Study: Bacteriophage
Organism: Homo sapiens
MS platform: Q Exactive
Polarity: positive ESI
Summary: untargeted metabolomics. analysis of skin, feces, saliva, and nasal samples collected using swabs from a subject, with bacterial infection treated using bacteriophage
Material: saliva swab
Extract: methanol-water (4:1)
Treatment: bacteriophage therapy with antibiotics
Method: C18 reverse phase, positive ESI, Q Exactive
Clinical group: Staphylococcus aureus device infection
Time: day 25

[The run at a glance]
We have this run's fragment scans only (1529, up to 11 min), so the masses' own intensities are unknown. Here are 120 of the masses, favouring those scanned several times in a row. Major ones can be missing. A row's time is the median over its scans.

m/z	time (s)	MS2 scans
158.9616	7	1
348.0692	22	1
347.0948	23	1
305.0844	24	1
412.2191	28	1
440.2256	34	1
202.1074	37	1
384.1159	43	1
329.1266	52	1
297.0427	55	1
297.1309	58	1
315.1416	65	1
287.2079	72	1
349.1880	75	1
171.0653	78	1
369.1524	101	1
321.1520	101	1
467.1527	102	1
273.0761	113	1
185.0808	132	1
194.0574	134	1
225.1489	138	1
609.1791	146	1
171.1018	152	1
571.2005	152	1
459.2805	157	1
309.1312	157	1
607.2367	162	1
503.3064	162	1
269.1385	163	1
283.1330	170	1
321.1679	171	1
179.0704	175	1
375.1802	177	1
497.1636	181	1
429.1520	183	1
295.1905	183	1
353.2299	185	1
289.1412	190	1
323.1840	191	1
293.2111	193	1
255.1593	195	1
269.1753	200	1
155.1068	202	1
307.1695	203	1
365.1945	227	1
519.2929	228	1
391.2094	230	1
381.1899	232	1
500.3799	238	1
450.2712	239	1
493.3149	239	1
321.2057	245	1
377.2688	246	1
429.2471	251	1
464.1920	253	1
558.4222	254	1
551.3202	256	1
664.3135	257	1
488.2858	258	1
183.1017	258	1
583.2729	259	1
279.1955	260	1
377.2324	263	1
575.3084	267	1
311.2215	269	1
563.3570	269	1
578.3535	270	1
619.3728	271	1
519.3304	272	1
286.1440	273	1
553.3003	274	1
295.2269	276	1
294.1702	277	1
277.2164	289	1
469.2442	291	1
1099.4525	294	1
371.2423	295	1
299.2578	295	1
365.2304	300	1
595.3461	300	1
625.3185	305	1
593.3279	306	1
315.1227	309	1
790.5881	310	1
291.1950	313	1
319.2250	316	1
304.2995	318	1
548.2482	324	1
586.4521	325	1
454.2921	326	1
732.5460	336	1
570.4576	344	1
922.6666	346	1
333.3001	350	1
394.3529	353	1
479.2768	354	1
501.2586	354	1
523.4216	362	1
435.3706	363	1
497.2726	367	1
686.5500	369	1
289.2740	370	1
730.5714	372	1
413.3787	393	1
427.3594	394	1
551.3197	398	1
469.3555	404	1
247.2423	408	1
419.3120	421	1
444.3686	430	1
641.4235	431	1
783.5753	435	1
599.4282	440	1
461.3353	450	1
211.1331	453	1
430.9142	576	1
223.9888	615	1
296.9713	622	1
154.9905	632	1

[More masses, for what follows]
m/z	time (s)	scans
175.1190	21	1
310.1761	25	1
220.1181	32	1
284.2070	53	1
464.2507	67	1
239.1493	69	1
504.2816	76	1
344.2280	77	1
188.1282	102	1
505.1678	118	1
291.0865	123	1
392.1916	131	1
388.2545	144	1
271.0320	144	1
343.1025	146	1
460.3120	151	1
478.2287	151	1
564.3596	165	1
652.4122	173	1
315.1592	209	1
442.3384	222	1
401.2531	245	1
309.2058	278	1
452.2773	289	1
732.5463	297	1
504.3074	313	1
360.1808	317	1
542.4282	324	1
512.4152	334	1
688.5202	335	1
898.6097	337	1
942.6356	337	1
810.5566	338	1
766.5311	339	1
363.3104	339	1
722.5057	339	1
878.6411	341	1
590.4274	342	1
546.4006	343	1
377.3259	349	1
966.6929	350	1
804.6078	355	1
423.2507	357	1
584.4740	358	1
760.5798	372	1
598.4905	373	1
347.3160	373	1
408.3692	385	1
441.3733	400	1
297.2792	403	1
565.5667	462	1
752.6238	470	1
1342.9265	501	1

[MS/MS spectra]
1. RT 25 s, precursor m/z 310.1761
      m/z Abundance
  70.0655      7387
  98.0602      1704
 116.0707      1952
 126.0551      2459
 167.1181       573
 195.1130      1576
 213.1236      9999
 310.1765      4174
[M+H]+ of C15H23N3O4; probably Pro-Pro-Pro, O=C(O)C1CCCN1C(=O)C1CCCN1C(=O)C1CCCN1 or a near isomer. Likely class: Polypeptides.
Peak assignments: m/z 70.0655 C4H8N+; m/z 98.0602 C5H8NO+; m/z 116.0707 C5H10NO2+ (C10H14N2O2 lost); m/z 126.0551 C6H8NO2+ (C9H16N2O2 lost); m/z 167.1181 C9H15N2O+ (C6H9NO3 lost); m/z 195.1130 C10H15N2O2+ (C5H9NO2 lost); m/z 213.1236 C10H17N2O3+ (C5H7NO lost); m/z 310.1765 precursor

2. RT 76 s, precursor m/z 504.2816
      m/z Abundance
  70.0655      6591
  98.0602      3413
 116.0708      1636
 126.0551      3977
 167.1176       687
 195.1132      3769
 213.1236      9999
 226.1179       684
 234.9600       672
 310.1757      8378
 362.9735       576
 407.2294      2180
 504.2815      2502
[M+H]+ of C25H37N5O6; probably O=C(O)C1CCCN1C(=O)C1CCCN1C(=O)C1CCCN1C(=O)C1CCCN1C(=O)C1CCCN1 or a near isomer.
Peak assignments: m/z 70.0655 C4H8N+; m/z 98.0602 C5H8NO+; m/z 116.0708 C5H10NO2+; m/z 126.0551 C6H8NO2+; m/z 167.1176 C9H15N2O+; m/z 195.1132 C10H15N2O2+; m/z 213.1236 C10H17N2O3+; m/z 226.1179 C10H16N3O3+; m/z 310.1757 C15H24N3O4+ (C10H14N2O2 lost); m/z 407.2294 C20H31N4O5+ (C5H7NO lost); m/z 504.2815 precursor

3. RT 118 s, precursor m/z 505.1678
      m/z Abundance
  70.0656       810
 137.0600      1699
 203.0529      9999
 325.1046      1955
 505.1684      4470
Tentatively Hovetrichoside A, COc1cc(C(CO)C(OC2OC(CO)C(O)C(O)C2O)c2ccc(O)c(OC)c2)ccc1O or a related isomer (C23H30O11, [M+Na]+). Likely class: Stilbenes.
Peak assignments: m/z 137.0600 C8H9O2+; m/z 203.0529 C6H12NaO6+; m/z 325.1046 C17H18NaO5+ (C6H12O6 lost); m/z 505.1684 precursor

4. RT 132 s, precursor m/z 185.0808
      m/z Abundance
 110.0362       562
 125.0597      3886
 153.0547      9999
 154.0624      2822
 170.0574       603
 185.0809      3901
Putatively 3,4,5-Trimethoxyphenol (C9H12O4, [M+H]+): COc1cc(O)cc(OC)c1OC Regioisomers cannot be ruled out by MS2. Class: Benzenoids / Phenols.
Peak assignments: m/z 125.0597 C7H9O2+ (C2H4O2 lost); m/z 153.0547 C8H9O3+ (CH4O lost); m/z 154.0624 C8H10O3+•; m/z 185.0809 precursor

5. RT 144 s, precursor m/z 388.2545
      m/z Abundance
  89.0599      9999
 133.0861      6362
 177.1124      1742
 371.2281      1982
[M+NH4]+ of C16H34O9: Octaethylene glycol, OCCOCCOCCOCCOCCOCCOCCOCCO. Likely class: Organooxygen compounds.
Peak assignments: m/z 89.0599 C4H9O2+; m/z 133.0861 C6H13O3+; m/z 177.1124 C8H17O4+; m/z 371.2281 C16H35O9+ (NH3 lost)
Possible structures for C16H34O9 [M+NH4]+ (probability): Octaethylene glycol, OCCOCCOCCOCCOCCOCCOCCOCCO 0.91; other 0.09

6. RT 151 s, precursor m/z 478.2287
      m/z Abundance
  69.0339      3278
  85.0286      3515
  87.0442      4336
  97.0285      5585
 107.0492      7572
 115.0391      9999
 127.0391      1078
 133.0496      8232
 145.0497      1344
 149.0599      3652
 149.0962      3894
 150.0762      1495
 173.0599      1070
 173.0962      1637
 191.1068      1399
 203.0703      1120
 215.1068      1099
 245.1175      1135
C21H32O11, [M+NH4]+, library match (level 2). SMILES CC(CCc1ccc(O)cc1)OC1OC(COC2OCC(O)(CO)C2O)C(O)C(O)C1O No standard was run, so an isomer is possible.
Peak assignments: m/z 69.0339 C4H5O+; m/z 85.0286 C4H5O2+; m/z 87.0442 C4H7O2+; m/z 97.0285 C5H5O2+; m/z 107.0492 C7H7O+; m/z 115.0391 C5H7O3+; m/z 127.0391 C6H7O3+; m/z 133.0496 C5H9O4+; m/z 145.0497 C6H9O4+; m/z 149.0599 C9H9O2+; m/z 149.0962 C10H13O+; m/z 150.0762 C5H12NO4+; m/z 173.0599 C11H9O2+; m/z 173.0962 C12H13O+; m/z 191.1068 C12H15O2+; m/z 203.0703 C12H11O3+; m/z 215.1068 C14H15O2+; m/z 245.1175 C15H17O3+

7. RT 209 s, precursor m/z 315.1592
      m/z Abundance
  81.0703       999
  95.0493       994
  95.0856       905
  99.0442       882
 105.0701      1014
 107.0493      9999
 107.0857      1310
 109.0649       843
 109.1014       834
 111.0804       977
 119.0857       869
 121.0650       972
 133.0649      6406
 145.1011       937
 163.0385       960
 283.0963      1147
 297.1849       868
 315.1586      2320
Tentatively Platyphyllonol, O=C(CCc1ccc(O)cc1)CC(O)CCc1ccc(O)cc1 (C19H22O4, [M+H]+).
Peak assignments: m/z 81.0703 C6H9+; m/z 95.0493 C6H7O+; m/z 95.0856 C7H11+; m/z 99.0442 C5H7O2+; m/z 105.0701 C8H9+; m/z 107.0493 C7H7O+; m/z 107.0857 C8H11+; m/z 109.0649 C7H9O+; m/z 109.1014 C8H13+; m/z 111.0804 C7H11O+; m/z 119.0857 C9H11+ (C10H12O4 lost); m/z 121.0650 C8H9O+ (C11H14O3 lost); m/z 133.0649 C9H9O+ (C10H14O3 lost); m/z 145.1011 C11H13+ (C8H10O4 lost); m/z 163.0385 C9H7O3+ (C10H16O lost); m/z 315.1586 precursor
Possible structures for C19H22O4 [M+H]+ (probability): Platyphyllonol, O=C(CCc1ccc(O)cc1)CC(O)CCc1ccc(O)cc1 0.50; other 0.50

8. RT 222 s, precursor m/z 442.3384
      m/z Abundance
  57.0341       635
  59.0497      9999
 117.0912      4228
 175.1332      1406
Likely PPG (7), CC(O)COC(C)COC(C)COC(C)COC(C)COC(C)COC(C)CO (C21H44O8, [M+NH4]+).
Peak assignments: m/z 57.0341 C3H5O+; m/z 59.0497 C3H7O+; m/z 117.0912 C6H13O2+; m/z 175.1332 C9H19O3+
Possible structures for C21H44O8 [M+NH4]+ (probability): PPG (7), CC(O)COC(C)COC(C)COC(C)COC(C)COC(C)COC(C)CO 0.86; CC(O)COCC(C)OCC(C)OCC(C)OCC(C)OCC(C)OCC(C)O 0.03; other 0.11

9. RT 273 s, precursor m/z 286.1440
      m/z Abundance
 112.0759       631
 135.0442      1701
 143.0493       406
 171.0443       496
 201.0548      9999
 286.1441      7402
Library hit: Piperine; C17H19NO3; [M+H]+; O=C(C=CC=Cc1ccc2c(c1)OCO2)N1CCCCC1. Belongs to Alkaloids and derivatives.
Peak assignments: m/z 112.0759 C6H10NO+ (C11H10O2 lost); m/z 135.0442 C8H7O2+ (C9H13NO lost); m/z 143.0493 C10H7O+ (C7H13NO2 lost); m/z 171.0443 C11H7O2+ (C6H13NO lost); m/z 201.0548 C12H9O3+ (C5H11N lost); m/z 286.1441 precursor

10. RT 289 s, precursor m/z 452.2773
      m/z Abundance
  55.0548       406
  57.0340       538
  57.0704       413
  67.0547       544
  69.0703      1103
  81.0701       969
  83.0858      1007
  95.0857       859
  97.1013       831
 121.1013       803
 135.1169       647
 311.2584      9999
Level 3: LPE 16:1 | C21H42NO7P | [M+H]+. The chain is known only by its carbons and double bonds.
Peak assignments: m/z 55.0548 C4H7+; m/z 57.0340 C3H5O+; m/z 57.0704 C4H9+; m/z 67.0547 C5H7+; m/z 69.0703 C5H9+; m/z 81.0701 C6H9+; m/z 83.0858 C6H11+; m/z 95.0857 C7H11+; m/z 97.1013 C7H13+; m/z 121.1013 C9H13+; m/z 135.1169 C10H15+; m/z 311.2584 C19H35O3+ (C2H8NO4P lost)

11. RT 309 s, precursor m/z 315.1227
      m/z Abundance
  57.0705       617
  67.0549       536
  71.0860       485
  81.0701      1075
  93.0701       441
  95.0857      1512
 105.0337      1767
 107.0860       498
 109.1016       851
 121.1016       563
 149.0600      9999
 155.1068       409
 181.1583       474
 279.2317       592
Tentatively Diethylene glycol dibenzoate, O=C(OCCOCCOC(=O)c1ccccc1)c1ccccc1 (C18H18O5, [M+H]+).
Peak assignments: m/z 57.0705 C4H9+; m/z 67.0549 C5H7+; m/z 71.0860 C5H11+; m/z 81.0701 C6H9+; m/z 93.0701 C7H9+; m/z 95.0857 C7H11+; m/z 105.0337 C7H5O+; m/z 107.0860 C8H11+; m/z 109.1016 C8H13+; m/z 121.1016 C9H13+ (C9H6O5 lost); m/z 149.0600 C9H9O2+ (C9H10O3 lost)
Possible structures for C18H18O5 [M+H]+ (probability): Diethylene glycol dibenzoate, O=C(OCCOCCOC(=O)c1ccccc1)c1ccccc1 0.64; other 0.36

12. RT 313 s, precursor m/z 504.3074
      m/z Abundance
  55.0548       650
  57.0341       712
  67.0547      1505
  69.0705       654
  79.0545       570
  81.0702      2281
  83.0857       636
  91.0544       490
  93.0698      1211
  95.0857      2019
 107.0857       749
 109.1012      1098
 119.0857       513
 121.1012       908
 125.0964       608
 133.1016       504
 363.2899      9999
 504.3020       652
Lipid: LPE 20:3 (C25H46NO7P, [M+H]+). Double-bond position and branching are not determined.
Peak assignments: m/z 55.0548 C4H7+; m/z 57.0341 C3H5O+; m/z 67.0547 C5H7+; m/z 69.0705 C5H9+; m/z 79.0545 C6H7+; m/z 81.0702 C6H9+; m/z 83.0857 C6H11+; m/z 91.0544 C7H7+; m/z 93.0698 C7H9+; m/z 95.0857 C7H11+; m/z 107.0857 C8H11+; m/z 109.1012 C8H13+; m/z 119.0857 C9H11+; m/z 121.1012 C9H13+; m/z 125.0964 C8H13O+; m/z 133.1016 C10H13+; m/z 363.2899 C23H39O3+ (C2H8NO4P lost)

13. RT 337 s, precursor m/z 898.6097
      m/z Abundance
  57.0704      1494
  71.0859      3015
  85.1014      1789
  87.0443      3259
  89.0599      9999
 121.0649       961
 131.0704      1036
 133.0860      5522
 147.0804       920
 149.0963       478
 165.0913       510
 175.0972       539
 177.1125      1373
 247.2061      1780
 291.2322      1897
Tentatively CCCCCCCCCc1ccc(OCCOCCOCCOCCOCCOCCOCCOCCOCCOCCOCCOCCOCCOCCOCCO)cc1 or a related isomer (C45H84O16, [M+NH4]+).
Peak assignments: m/z 57.0704 C4H9+; m/z 71.0859 C5H11+; m/z 85.1014 C6H13+; m/z 87.0443 C4H7O2+; m/z 89.0599 C4H9O2+; m/z 121.0649 C8H9O+; m/z 131.0704 C6H11O3+; m/z 133.0860 C6H13O3+; m/z 147.0804 C10H11O+; m/z 149.0963 C10H13O+; m/z 165.0913 C10H13O2+; m/z 175.0972 C8H15O4+; m/z 177.1125 C8H17O4+; m/z 247.2061 C17H27O+; m/z 291.2322 C19H31O2+
Possible structures for C45H84O16 [M+NH4]+ (probability): CCCCCCCCCc1ccc(OCCOCCOCCOCCOCCOCCOCCOCCOCCOCCOCCOCCOCCOCCOCCO)cc1 0.39; CCC(C)CCC(CC)c1ccc(OCCOCCOCCOCCOCCOCCOCCOCCOCCOCCOCCOCCOCCOCCOCCO)cc1 0.04; other 0.57

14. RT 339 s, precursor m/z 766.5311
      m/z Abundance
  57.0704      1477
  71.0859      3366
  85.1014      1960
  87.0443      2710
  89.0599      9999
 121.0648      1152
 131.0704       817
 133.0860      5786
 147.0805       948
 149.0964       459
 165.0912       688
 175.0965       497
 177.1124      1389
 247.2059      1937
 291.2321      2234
Tentatively CCCCCCCCCc1ccc(OCCOCCOCCOCCOCCOCCOCCOCCOCCOCCOCCOCCO)cc1 or a related isomer (C39H72O13, [M+NH4]+).
Peak assignments: m/z 57.0704 C4H9+; m/z 71.0859 C5H11+; m/z 85.1014 C6H13+; m/z 87.0443 C4H7O2+; m/z 89.0599 C4H9O2+; m/z 121.0648 C8H9O+; m/z 131.0704 C6H11O3+; m/z 133.0860 C6H13O3+; m/z 147.0805 C10H11O+; m/z 149.0964 C10H13O+; m/z 165.0912 C10H13O2+; m/z 175.0965 C8H15O4+; m/z 177.1124 C8H17O4+; m/z 247.2059 C17H27O+; m/z 291.2321 C19H31O2+
Possible structures for C39H72O13 [M+NH4]+ (probability): CCCCCCCCCc1ccc(OCCOCCOCCOCCOCCOCCOCCOCCOCCOCCOCCOCCO)cc1 0.33; CCCCCCC(C)(C)c1ccc(OCCOCCOCCOCCOCCOCCOCCOCCOCCOCCOCCOCCO)cc1 0.04; other 0.63

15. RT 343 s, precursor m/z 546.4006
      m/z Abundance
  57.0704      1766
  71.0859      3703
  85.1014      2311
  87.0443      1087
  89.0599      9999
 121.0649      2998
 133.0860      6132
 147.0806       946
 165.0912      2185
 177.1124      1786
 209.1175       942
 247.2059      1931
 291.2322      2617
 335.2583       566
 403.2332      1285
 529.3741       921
Tentatively CCCCCCCCCc1ccc(OCCOCCOCCOCCOCCOCCOCCO)cc1 or a related isomer (C29H52O8, [M+NH4]+).
Peak assignments: m/z 57.0704 C4H9+; m/z 71.0859 C5H11+; m/z 85.1014 C6H13+; m/z 87.0443 C4H7O2+; m/z 121.0649 C8H9O+; m/z 147.0806 C10H11O+; m/z 165.0912 C10H13O2+; m/z 209.1175 C12H17O3+; m/z 247.2059 C17H27O+; m/z 291.2322 C19H31O2+; m/z 403.2332 C20H35O8+ (C9H21N lost); m/z 529.3741 C29H53O8+ (NH3 lost)
Possible structures for C29H52O8 [M+NH4]+ (probability): CCCCCCCCCc1ccc(OCCOCCOCCOCCOCCOCCOCCO)cc1 0.22; CCCCCCC(C)(C)c1ccc(OCCOCCOCCOCCOCCOCCOCCO)cc1 0.18; other 0.60

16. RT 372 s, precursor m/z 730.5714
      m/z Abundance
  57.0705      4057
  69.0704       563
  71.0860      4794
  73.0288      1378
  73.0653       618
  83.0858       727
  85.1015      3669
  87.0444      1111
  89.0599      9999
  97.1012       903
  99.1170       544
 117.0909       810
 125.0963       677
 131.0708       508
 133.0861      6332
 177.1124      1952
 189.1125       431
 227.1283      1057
Tentatively CCCCCCCCCCCCCCCOCCOCCOCCOCCOCCOCCOCCOCCOCCOCCOCCO or a related isomer (C37H76O12, [M+NH4]+).
Peak assignments: m/z 57.0705 C4H9+; m/z 69.0704 C5H9+; m/z 71.0860 C5H11+; m/z 73.0288 C3H5O2+; m/z 73.0653 C4H9O+; m/z 83.0858 C6H11+; m/z 85.1015 C6H13+; m/z 87.0444 C4H7O2+; m/z 89.0599 C4H9O2+; m/z 97.1012 C7H13+; m/z 99.1170 C7H15+; m/z 117.0909 C6H13O2+; m/z 125.0963 C8H13O+; m/z 131.0708 C6H11O3+; m/z 133.0861 C6H13O3+; m/z 177.1124 C8H17O4+; m/z 189.1125 C9H17O4+; m/z 227.1283 C12H19O4+

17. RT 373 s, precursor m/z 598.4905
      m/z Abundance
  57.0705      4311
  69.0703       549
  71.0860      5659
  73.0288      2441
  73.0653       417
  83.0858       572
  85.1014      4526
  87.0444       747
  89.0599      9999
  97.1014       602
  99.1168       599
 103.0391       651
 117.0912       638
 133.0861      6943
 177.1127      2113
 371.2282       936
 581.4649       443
Tentatively CCCCCCCCCCCCCCCOCCOCCOCCOCCOCCOCCOCCOCCO or a related isomer (C31H64O9, [M+NH4]+).
Peak assignments: m/z 57.0705 C4H9+; m/z 69.0703 C5H9+; m/z 71.0860 C5H11+; m/z 73.0288 C3H5O2+; m/z 73.0653 C4H9O+; m/z 83.0858 C6H11+; m/z 85.1014 C6H13+; m/z 87.0444 C4H7O2+; m/z 97.1014 C7H13+; m/z 99.1168 C7H15+; m/z 103.0391 C4H7O3+; m/z 117.0912 C6H13O2+; m/z 371.2282 C16H35O9+; m/z 581.4649 C31H65O9+ (NH3 lost)

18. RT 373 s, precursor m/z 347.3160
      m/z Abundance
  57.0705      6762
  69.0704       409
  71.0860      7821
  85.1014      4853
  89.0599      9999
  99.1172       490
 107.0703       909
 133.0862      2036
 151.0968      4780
[M+H]+ of C20H42O4; probably 2-[2-(2-tetradecoxyethoxy)ethoxy]ethanol, CCCCCCCCCCCCCCOCCOCCOCCO or a near isomer. Likely class: Organooxygen compounds.
Peak assignments: m/z 57.0705 C4H9+; m/z 69.0704 C5H9+; m/z 71.0860 C5H11+; m/z 85.1014 C6H13+; m/z 99.1172 C7H15+; m/z 107.0703 C4H11O3+; m/z 151.0968 C6H15O4+ (C14H28 lost)

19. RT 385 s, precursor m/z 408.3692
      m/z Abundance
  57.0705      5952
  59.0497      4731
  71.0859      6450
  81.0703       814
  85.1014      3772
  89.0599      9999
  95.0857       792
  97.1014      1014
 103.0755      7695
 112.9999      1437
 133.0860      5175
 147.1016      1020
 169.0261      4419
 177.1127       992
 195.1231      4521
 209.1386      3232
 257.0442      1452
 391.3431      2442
Tentatively 1-[2-[2-[2-(2-methoxyethoxy)ethoxy]ethoxy]ethoxy]tridecane, CCCCCCCCCCCCCOCCOCCOCCOCCOC or a related isomer (C22H46O5, [M+NH4]+). Likely class: Organooxygen compounds.
Peak assignments: m/z 57.0705 C4H9+; m/z 59.0497 C3H7O+; m/z 71.0859 C5H11+; m/z 81.0703 C6H9+; m/z 85.1014 C6H13+; m/z 95.0857 C7H11+; m/z 97.1014 C7H13+; m/z 103.0755 C5H11O2+; m/z 147.1016 C7H15O3+; m/z 195.1231 C8H19O5+; m/z 209.1386 C9H21O5+ (C13H29N lost); m/z 391.3431 C22H47O5+ (NH3 lost)

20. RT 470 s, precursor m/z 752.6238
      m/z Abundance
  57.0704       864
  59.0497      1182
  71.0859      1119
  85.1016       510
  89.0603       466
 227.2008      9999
[M+NH4]+ of C41H82O10; probably CCCCCCCCCCCCCOCCOCCOCCOCCOCCOCCOCCOCCOC(=O)CCCCCCCCCCC or a near isomer.
Peak assignments: m/z 57.0704 C4H9+; m/z 59.0497 C3H7O+; m/z 71.0859 C5H11+; m/z 85.1016 C6H13+; m/z 227.2008 C14H27O2+

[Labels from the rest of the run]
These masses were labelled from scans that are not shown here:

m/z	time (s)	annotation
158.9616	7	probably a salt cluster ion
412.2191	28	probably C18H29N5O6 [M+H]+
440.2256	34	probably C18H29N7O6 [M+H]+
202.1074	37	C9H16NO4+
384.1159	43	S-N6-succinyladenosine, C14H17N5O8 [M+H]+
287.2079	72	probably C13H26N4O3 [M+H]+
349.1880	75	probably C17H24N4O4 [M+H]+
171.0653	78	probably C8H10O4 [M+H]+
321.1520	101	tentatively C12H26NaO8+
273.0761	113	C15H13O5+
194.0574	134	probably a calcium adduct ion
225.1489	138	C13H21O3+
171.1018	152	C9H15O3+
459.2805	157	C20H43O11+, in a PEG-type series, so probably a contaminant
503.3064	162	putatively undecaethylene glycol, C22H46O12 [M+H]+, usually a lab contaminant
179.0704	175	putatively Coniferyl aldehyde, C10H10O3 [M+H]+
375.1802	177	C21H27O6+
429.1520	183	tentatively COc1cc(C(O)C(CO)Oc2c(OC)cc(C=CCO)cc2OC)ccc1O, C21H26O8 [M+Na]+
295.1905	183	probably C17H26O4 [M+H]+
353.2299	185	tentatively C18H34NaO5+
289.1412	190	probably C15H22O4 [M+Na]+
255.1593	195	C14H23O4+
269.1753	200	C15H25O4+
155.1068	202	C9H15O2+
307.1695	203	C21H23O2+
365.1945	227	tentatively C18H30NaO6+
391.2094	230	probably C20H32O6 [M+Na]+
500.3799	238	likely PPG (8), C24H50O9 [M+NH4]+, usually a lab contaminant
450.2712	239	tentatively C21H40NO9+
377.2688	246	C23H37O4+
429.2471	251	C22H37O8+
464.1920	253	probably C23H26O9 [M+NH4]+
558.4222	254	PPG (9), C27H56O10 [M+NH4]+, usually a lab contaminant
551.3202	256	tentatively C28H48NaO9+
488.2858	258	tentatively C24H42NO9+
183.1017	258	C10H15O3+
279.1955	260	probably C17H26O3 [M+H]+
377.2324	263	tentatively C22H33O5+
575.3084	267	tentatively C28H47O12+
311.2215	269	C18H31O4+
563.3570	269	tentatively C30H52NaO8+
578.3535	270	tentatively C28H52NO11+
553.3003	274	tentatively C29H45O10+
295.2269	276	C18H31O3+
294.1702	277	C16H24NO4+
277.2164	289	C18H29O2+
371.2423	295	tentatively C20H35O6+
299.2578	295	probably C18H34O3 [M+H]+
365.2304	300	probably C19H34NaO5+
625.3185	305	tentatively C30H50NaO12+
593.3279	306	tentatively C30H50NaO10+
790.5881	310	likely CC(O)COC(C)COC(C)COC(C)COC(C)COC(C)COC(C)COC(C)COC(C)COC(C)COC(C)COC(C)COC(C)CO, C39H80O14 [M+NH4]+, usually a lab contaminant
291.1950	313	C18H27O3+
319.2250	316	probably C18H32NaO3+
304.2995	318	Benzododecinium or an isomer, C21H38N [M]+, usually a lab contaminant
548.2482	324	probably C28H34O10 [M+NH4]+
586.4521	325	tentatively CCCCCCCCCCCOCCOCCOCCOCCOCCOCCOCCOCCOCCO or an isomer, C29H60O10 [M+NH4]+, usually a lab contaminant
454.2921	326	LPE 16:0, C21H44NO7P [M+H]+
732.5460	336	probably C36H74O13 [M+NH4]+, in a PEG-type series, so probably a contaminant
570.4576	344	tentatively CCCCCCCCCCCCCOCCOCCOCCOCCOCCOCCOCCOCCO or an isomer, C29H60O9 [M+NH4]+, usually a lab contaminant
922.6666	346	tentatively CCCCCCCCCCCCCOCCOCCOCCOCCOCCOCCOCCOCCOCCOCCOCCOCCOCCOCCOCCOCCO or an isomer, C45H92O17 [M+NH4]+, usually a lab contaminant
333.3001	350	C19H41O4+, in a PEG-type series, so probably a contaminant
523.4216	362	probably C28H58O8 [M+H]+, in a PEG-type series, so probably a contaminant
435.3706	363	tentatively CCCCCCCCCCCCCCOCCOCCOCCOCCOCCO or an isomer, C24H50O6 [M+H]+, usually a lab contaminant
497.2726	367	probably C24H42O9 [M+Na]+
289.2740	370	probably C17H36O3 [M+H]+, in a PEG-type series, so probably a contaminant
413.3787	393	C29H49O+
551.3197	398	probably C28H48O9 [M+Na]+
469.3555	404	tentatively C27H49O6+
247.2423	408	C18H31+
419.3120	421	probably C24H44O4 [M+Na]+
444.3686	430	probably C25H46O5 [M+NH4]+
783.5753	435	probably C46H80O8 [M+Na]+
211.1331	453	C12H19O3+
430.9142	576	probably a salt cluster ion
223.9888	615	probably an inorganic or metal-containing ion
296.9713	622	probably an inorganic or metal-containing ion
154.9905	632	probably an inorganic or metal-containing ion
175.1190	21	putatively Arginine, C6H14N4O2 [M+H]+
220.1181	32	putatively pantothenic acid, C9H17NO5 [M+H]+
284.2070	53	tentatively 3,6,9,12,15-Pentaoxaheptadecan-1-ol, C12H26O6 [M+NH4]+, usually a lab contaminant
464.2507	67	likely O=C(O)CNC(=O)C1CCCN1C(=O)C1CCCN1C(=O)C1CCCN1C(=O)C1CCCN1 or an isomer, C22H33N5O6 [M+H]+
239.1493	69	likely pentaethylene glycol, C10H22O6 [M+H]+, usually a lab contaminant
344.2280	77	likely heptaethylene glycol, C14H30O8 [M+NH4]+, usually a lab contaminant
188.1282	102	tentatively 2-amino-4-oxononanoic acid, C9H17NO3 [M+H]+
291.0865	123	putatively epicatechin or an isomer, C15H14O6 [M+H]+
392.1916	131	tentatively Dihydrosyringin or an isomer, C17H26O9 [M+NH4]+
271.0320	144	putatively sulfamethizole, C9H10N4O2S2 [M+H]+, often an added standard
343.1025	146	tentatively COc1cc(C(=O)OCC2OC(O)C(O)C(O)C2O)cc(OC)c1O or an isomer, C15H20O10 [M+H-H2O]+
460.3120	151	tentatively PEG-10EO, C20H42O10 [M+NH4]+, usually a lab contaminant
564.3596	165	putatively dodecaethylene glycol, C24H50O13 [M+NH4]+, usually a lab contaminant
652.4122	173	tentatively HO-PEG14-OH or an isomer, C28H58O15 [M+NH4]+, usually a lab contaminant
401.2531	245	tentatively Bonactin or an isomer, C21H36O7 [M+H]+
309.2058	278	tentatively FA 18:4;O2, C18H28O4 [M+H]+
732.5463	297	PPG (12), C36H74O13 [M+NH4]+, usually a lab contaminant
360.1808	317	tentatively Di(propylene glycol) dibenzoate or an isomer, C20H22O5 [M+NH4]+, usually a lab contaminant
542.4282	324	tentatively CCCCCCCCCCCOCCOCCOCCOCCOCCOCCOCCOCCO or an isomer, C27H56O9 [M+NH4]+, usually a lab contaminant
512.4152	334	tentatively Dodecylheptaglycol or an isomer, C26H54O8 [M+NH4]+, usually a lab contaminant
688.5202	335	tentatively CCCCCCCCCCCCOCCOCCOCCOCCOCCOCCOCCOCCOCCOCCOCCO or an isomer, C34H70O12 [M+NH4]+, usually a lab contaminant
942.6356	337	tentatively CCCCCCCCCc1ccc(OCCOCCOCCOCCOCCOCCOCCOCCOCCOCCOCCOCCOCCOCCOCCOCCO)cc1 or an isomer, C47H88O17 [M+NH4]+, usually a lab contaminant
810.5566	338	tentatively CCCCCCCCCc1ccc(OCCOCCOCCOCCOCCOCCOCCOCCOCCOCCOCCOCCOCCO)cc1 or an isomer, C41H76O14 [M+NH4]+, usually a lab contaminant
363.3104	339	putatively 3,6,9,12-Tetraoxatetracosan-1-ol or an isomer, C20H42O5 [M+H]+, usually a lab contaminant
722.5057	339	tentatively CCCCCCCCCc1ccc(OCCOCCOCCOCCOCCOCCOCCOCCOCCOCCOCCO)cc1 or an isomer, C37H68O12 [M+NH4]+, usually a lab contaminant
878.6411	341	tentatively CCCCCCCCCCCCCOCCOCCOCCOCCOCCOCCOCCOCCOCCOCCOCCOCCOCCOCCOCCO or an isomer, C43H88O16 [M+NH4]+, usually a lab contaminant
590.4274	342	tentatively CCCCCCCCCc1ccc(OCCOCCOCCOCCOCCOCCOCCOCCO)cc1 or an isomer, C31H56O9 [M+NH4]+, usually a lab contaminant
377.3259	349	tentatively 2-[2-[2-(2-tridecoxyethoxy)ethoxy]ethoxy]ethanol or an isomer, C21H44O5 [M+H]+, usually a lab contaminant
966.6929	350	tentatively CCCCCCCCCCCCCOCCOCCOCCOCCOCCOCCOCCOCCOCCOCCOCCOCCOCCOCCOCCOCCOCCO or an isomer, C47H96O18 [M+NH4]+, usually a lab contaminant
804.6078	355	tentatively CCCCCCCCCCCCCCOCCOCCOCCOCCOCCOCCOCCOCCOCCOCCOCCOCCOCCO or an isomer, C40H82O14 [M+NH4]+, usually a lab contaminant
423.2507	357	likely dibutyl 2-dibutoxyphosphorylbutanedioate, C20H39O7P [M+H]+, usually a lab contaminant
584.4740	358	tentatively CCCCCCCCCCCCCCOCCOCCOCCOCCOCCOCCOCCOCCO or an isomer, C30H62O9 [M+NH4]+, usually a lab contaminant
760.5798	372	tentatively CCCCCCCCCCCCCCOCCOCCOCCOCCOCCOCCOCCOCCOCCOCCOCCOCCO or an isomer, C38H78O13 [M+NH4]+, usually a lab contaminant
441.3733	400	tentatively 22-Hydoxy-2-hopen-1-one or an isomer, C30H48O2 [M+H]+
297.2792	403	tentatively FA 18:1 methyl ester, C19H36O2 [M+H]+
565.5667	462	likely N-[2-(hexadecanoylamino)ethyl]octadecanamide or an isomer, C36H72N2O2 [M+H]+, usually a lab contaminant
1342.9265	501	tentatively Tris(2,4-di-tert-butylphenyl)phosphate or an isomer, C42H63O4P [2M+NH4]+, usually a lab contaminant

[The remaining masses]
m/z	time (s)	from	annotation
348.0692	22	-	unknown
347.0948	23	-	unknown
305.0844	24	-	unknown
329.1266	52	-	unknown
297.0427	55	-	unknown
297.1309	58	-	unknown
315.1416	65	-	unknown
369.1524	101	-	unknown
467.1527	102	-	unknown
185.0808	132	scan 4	putatively 3,4,5-Trimethoxyphenol, C9H12O4 [M+H]+
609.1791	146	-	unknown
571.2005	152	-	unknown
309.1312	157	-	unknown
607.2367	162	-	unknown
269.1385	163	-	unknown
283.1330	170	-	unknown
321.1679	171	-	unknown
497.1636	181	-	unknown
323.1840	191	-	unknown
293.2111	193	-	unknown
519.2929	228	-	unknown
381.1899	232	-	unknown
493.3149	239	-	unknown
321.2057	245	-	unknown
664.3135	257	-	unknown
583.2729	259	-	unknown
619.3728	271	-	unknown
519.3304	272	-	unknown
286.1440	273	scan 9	putatively Piperine, C17H19NO3 [M+H]+
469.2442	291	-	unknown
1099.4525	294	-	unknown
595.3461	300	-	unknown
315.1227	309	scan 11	tentatively Diethylene glycol dibenzoate, C18H18O5 [M+H]+, usually a lab contaminant
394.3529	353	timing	probably [M+NH4]+ of the molecule that gives 377.3259 (C21H44O5), usually a lab contaminant
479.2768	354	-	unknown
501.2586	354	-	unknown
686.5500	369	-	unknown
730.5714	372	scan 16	tentatively CCCCCCCCCCCCCCCOCCOCCOCCOCCOCCOCCOCCOCCOCCOCCOCCO or an isomer, C37H76O12 [M+NH4]+, usually a lab contaminant
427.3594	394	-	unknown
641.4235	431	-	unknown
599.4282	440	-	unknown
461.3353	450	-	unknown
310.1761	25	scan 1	likely Pro-Pro-Pro or an isomer, C15H23N3O4 [M+H]+
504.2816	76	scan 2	likely O=C(O)C1CCCN1C(=O)C1CCCN1C(=O)C1CCCN1C(=O)C1CCCN1C(=O)C1CCCN1 or an isomer, C25H37N5O6 [M+H]+
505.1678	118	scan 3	tentatively Hovetrichoside A or an isomer, C23H30O11 [M+Na]+
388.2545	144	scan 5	Octaethylene glycol, C16H34O9 [M+NH4]+, usually a lab contaminant
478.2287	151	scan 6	putatively CC(CCc1ccc(O)cc1)OC1OC(COC2OCC(O)(CO)C2O)C(O)C(O)C1O or an isomer, C21H32O11 [M+NH4]+
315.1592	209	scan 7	tentatively Platyphyllonol, C19H22O4 [M+H]+
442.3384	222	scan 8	likely PPG (7), C21H44O8 [M+NH4]+, usually a lab contaminant
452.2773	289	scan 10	LPE 16:1, C21H42NO7P [M+H]+
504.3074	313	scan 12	LPE 20:3, C25H46NO7P [M+H]+
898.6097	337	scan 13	tentatively CCCCCCCCCc1ccc(OCCOCCOCCOCCOCCOCCOCCOCCOCCOCCOCCOCCOCCOCCOCCO)cc1 or an isomer, C45H84O16 [M+NH4]+, usually a lab contaminant
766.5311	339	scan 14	tentatively CCCCCCCCCc1ccc(OCCOCCOCCOCCOCCOCCOCCOCCOCCOCCOCCOCCO)cc1 or an isomer, C39H72O13 [M+NH4]+, usually a lab contaminant
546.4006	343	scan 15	tentatively CCCCCCCCCc1ccc(OCCOCCOCCOCCOCCOCCOCCO)cc1 or an isomer, C29H52O8 [M+NH4]+, usually a lab contaminant
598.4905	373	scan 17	tentatively CCCCCCCCCCCCCCCOCCOCCOCCOCCOCCOCCOCCOCCO or an isomer, C31H64O9 [M+NH4]+, usually a lab contaminant
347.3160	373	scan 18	likely 2-[2-(2-tetradecoxyethoxy)ethoxy]ethanol or an isomer, C20H42O4 [M+H]+, usually a lab contaminant
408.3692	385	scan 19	tentatively 1-[2-[2-[2-(2-methoxyethoxy)ethoxy]ethoxy]ethoxy]tridecane or an isomer, C22H46O5 [M+NH4]+, usually a lab contaminant
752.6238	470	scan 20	likely CCCCCCCCCCCCCOCCOCCOCCOCCOCCOCCOCCOCCOC(=O)CCCCCCCCCCC or an isomer, C41H82O10 [M+NH4]+, usually a lab contaminant

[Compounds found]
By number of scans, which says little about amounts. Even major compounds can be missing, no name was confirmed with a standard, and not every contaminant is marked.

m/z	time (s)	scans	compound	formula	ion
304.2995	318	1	Benzododecinium or an isomer, usually a lab contaminant	C21H38N	[M]+
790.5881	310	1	likely CC(O)COC(C)COC(C)COC(C)COC(C)COC(C)COC(C)COC(C)COC(C)COC(C)COC(C)COC(C)COC(C)CO, usually a lab contaminant	C39H80O14	[M+NH4]+
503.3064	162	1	putatively undecaethylene glycol, usually a lab contaminant	C22H46O12	[M+H]+
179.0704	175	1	putatively Coniferyl aldehyde	C10H10O3	[M+H]+
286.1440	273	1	putatively Piperine	C17H19NO3	[M+H]+
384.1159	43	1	S-N6-succinyladenosine	C14H17N5O8	[M+H]+
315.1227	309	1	tentatively Diethylene glycol dibenzoate, usually a lab contaminant	C18H18O5	[M+H]+
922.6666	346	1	tentatively CCCCCCCCCCCCCOCCOCCOCCOCCOCCOCCOCCOCCOCCOCCOCCOCCOCCOCCOCCOCCO or an isomer, usually a lab contaminant	C45H92O17	[M+NH4]+
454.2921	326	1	LPE 16:0	C21H44NO7P	[M+H]+
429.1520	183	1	tentatively COc1cc(C(O)C(CO)Oc2c(OC)cc(C=CCO)cc2OC)ccc1O	C21H26O8	[M+Na]+
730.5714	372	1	tentatively CCCCCCCCCCCCCCCOCCOCCOCCOCCOCCOCCOCCOCCOCCOCCOCCO or an isomer, usually a lab contaminant	C37H76O12	[M+NH4]+
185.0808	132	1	putatively 3,4,5-Trimethoxyphenol	C9H12O4	[M+H]+
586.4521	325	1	tentatively CCCCCCCCCCCOCCOCCOCCOCCOCCOCCOCCOCCOCCO or an isomer, usually a lab contaminant	C29H60O10	[M+NH4]+
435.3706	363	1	tentatively CCCCCCCCCCCCCCOCCOCCOCCOCCOCCO or an isomer, usually a lab contaminant	C24H50O6	[M+H]+
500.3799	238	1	likely PPG (8), usually a lab contaminant	C24H50O9	[M+NH4]+
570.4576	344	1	tentatively CCCCCCCCCCCCCOCCOCCOCCOCCOCCOCCOCCOCCO or an isomer, usually a lab contaminant	C29H60O9	[M+NH4]+
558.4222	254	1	PPG (9), usually a lab contaminant	C27H56O10	[M+NH4]+
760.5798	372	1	tentatively CCCCCCCCCCCCCCOCCOCCOCCOCCOCCOCCOCCOCCOCCOCCOCCOCCO or an isomer, usually a lab contaminant	C38H78O13	[M+NH4]+
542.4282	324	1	tentatively CCCCCCCCCCCOCCOCCOCCOCCOCCOCCOCCOCCO or an isomer, usually a lab contaminant	C27H56O9	[M+NH4]+
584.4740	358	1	tentatively CCCCCCCCCCCCCCOCCOCCOCCOCCOCCOCCOCCOCCO or an isomer, usually a lab contaminant	C30H62O9	[M+NH4]+
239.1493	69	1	likely pentaethylene glycol, usually a lab contaminant	C10H22O6	[M+H]+
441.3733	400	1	tentatively 22-Hydoxy-2-hopen-1-one or an isomer	C30H48O2	[M+H]+
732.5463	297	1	PPG (12), usually a lab contaminant	C36H74O13	[M+NH4]+
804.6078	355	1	tentatively CCCCCCCCCCCCCCOCCOCCOCCOCCOCCOCCOCCOCCOCCOCCOCCOCCOCCO or an isomer, usually a lab contaminant	C40H82O14	[M+NH4]+
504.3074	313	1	LPE 20:3	C25H46NO7P	[M+H]+
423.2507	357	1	likely dibutyl 2-dibutoxyphosphorylbutanedioate, usually a lab contaminant	C20H39O7P	[M+H]+
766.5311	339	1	tentatively CCCCCCCCCc1ccc(OCCOCCOCCOCCOCCOCCOCCOCCOCCOCCOCCOCCO)cc1 or an isomer, usually a lab contaminant	C39H72O13	[M+NH4]+
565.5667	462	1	likely N-[2-(hexadecanoylamino)ethyl]octadecanamide or an isomer, usually a lab contaminant	C36H72N2O2	[M+H]+
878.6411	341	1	tentatively CCCCCCCCCCCCCOCCOCCOCCOCCOCCOCCOCCOCCOCCOCCOCCOCCOCCOCCOCCO or an isomer, usually a lab contaminant	C43H88O16	[M+NH4]+
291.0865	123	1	putatively epicatechin or an isomer	C15H14O6	[M+H]+
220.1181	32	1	putatively pantothenic acid	C9H17NO5	[M+H]+
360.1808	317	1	tentatively Di(propylene glycol) dibenzoate or an isomer, usually a lab contaminant	C20H22O5	[M+NH4]+
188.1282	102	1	tentatively 2-amino-4-oxononanoic acid	C9H17NO3	[M+H]+
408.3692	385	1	tentatively 1-[2-[2-[2-(2-methoxyethoxy)ethoxy]ethoxy]ethoxy]tridecane or an isomer, usually a lab contaminant	C22H46O5	[M+NH4]+
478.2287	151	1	putatively CC(CCc1ccc(O)cc1)OC1OC(COC2OCC(O)(CO)C2O)C(O)C(O)C1O or an isomer	C21H32O11	[M+NH4]+
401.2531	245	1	tentatively Bonactin or an isomer	C21H36O7	[M+H]+
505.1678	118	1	tentatively Hovetrichoside A or an isomer	C23H30O11	[M+Na]+
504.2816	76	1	likely O=C(O)C1CCCN1C(=O)C1CCCN1C(=O)C1CCCN1C(=O)C1CCCN1C(=O)C1CCCN1 or an isomer	C25H37N5O6	[M+H]+
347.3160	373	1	likely 2-[2-(2-tetradecoxyethoxy)ethoxy]ethanol or an isomer, usually a lab contaminant	C20H42O4	[M+H]+
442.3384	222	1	likely PPG (7), usually a lab contaminant	C21H44O8	[M+NH4]+
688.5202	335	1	tentatively CCCCCCCCCCCCOCCOCCOCCOCCOCCOCCOCCOCCOCCOCCOCCO or an isomer, usually a lab contaminant	C34H70O12	[M+NH4]+
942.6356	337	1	tentatively CCCCCCCCCc1ccc(OCCOCCOCCOCCOCCOCCOCCOCCOCCOCCOCCOCCOCCOCCOCCOCCO)cc1 or an isomer, usually a lab contaminant	C47H88O17	[M+NH4]+
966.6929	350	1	tentatively CCCCCCCCCCCCCOCCOCCOCCOCCOCCOCCOCCOCCOCCOCCOCCOCCOCCOCCOCCOCCOCCO or an isomer, usually a lab contaminant	C47H96O18	[M+NH4]+
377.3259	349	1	tentatively 2-[2-[2-(2-tridecoxyethoxy)ethoxy]ethoxy]ethanol or an isomer, usually a lab contaminant	C21H44O5	[M+H]+
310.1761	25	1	likely Pro-Pro-Pro or an isomer	C15H23N3O4	[M+H]+
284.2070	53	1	tentatively 3,6,9,12,15-Pentaoxaheptadecan-1-ol, usually a lab contaminant	C12H26O6	[M+NH4]+
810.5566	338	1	tentatively CCCCCCCCCc1ccc(OCCOCCOCCOCCOCCOCCOCCOCCOCCOCCOCCOCCOCCO)cc1 or an isomer, usually a lab contaminant	C41H76O14	[M+NH4]+
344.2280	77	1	likely heptaethylene glycol, usually a lab contaminant	C14H30O8	[M+NH4]+
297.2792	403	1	tentatively FA 18:1 methyl ester	C19H36O2	[M+H]+
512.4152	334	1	tentatively Dodecylheptaglycol or an isomer, usually a lab contaminant	C26H54O8	[M+NH4]+
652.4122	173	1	tentatively HO-PEG14-OH or an isomer, usually a lab contaminant	C28H58O15	[M+NH4]+
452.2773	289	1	LPE 16:1	C21H42NO7P	[M+H]+
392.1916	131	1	tentatively Dihydrosyringin or an isomer	C17H26O9	[M+NH4]+
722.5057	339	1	tentatively CCCCCCCCCc1ccc(OCCOCCOCCOCCOCCOCCOCCOCCOCCOCCOCCO)cc1 or an isomer, usually a lab contaminant	C37H68O12	[M+NH4]+
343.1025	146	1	tentatively COc1cc(C(=O)OCC2OC(O)C(O)C(O)C2O)cc(OC)c1O or an isomer	C15H20O10	[M+H-H2O]+
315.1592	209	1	tentatively Platyphyllonol	C19H22O4	[M+H]+
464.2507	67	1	likely O=C(O)CNC(=O)C1CCCN1C(=O)C1CCCN1C(=O)C1CCCN1C(=O)C1CCCN1 or an isomer	C22H33N5O6	[M+H]+
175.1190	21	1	putatively Arginine	C6H14N4O2	[M+H]+
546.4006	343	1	tentatively CCCCCCCCCc1ccc(OCCOCCOCCOCCOCCOCCOCCO)cc1 or an isomer, usually a lab contaminant	C29H52O8	[M+NH4]+
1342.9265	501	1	tentatively Tris(2,4-di-tert-butylphenyl)phosphate or an isomer, usually a lab contaminant	C42H63O4P	[2M+NH4]+
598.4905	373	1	tentatively CCCCCCCCCCCCCCCOCCOCCOCCOCCOCCOCCOCCOCCO or an isomer, usually a lab contaminant	C31H64O9	[M+NH4]+
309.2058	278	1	tentatively FA 18:4;O2	C18H28O4	[M+H]+
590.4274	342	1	tentatively CCCCCCCCCc1ccc(OCCOCCOCCOCCOCCOCCOCCOCCO)cc1 or an isomer, usually a lab contaminant	C31H56O9	[M+NH4]+
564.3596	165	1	putatively dodecaethylene glycol, usually a lab contaminant	C24H50O13	[M+NH4]+
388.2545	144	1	Octaethylene glycol, usually a lab contaminant	C16H34O9	[M+NH4]+
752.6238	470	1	likely CCCCCCCCCCCCCOCCOCCOCCOCCOCCOCCOCCOCCOC(=O)CCCCCCCCCCC or an isomer, usually a lab contaminant	C41H82O10	[M+NH4]+
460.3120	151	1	tentatively PEG-10EO, usually a lab contaminant	C20H42O10	[M+NH4]+
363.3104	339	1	putatively 3,6,9,12-Tetraoxatetracosan-1-ol or an isomer, usually a lab contaminant	C20H42O5	[M+H]+
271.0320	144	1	putatively sulfamethizole, often an added standard	C9H10N4O2S2	[M+H]+
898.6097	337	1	tentatively CCCCCCCCCc1ccc(OCCOCCOCCOCCOCCOCCOCCOCCOCCOCCOCCOCCOCCOCCOCCO)cc1 or an isomer, usually a lab contaminant	C45H84O16	[M+NH4]+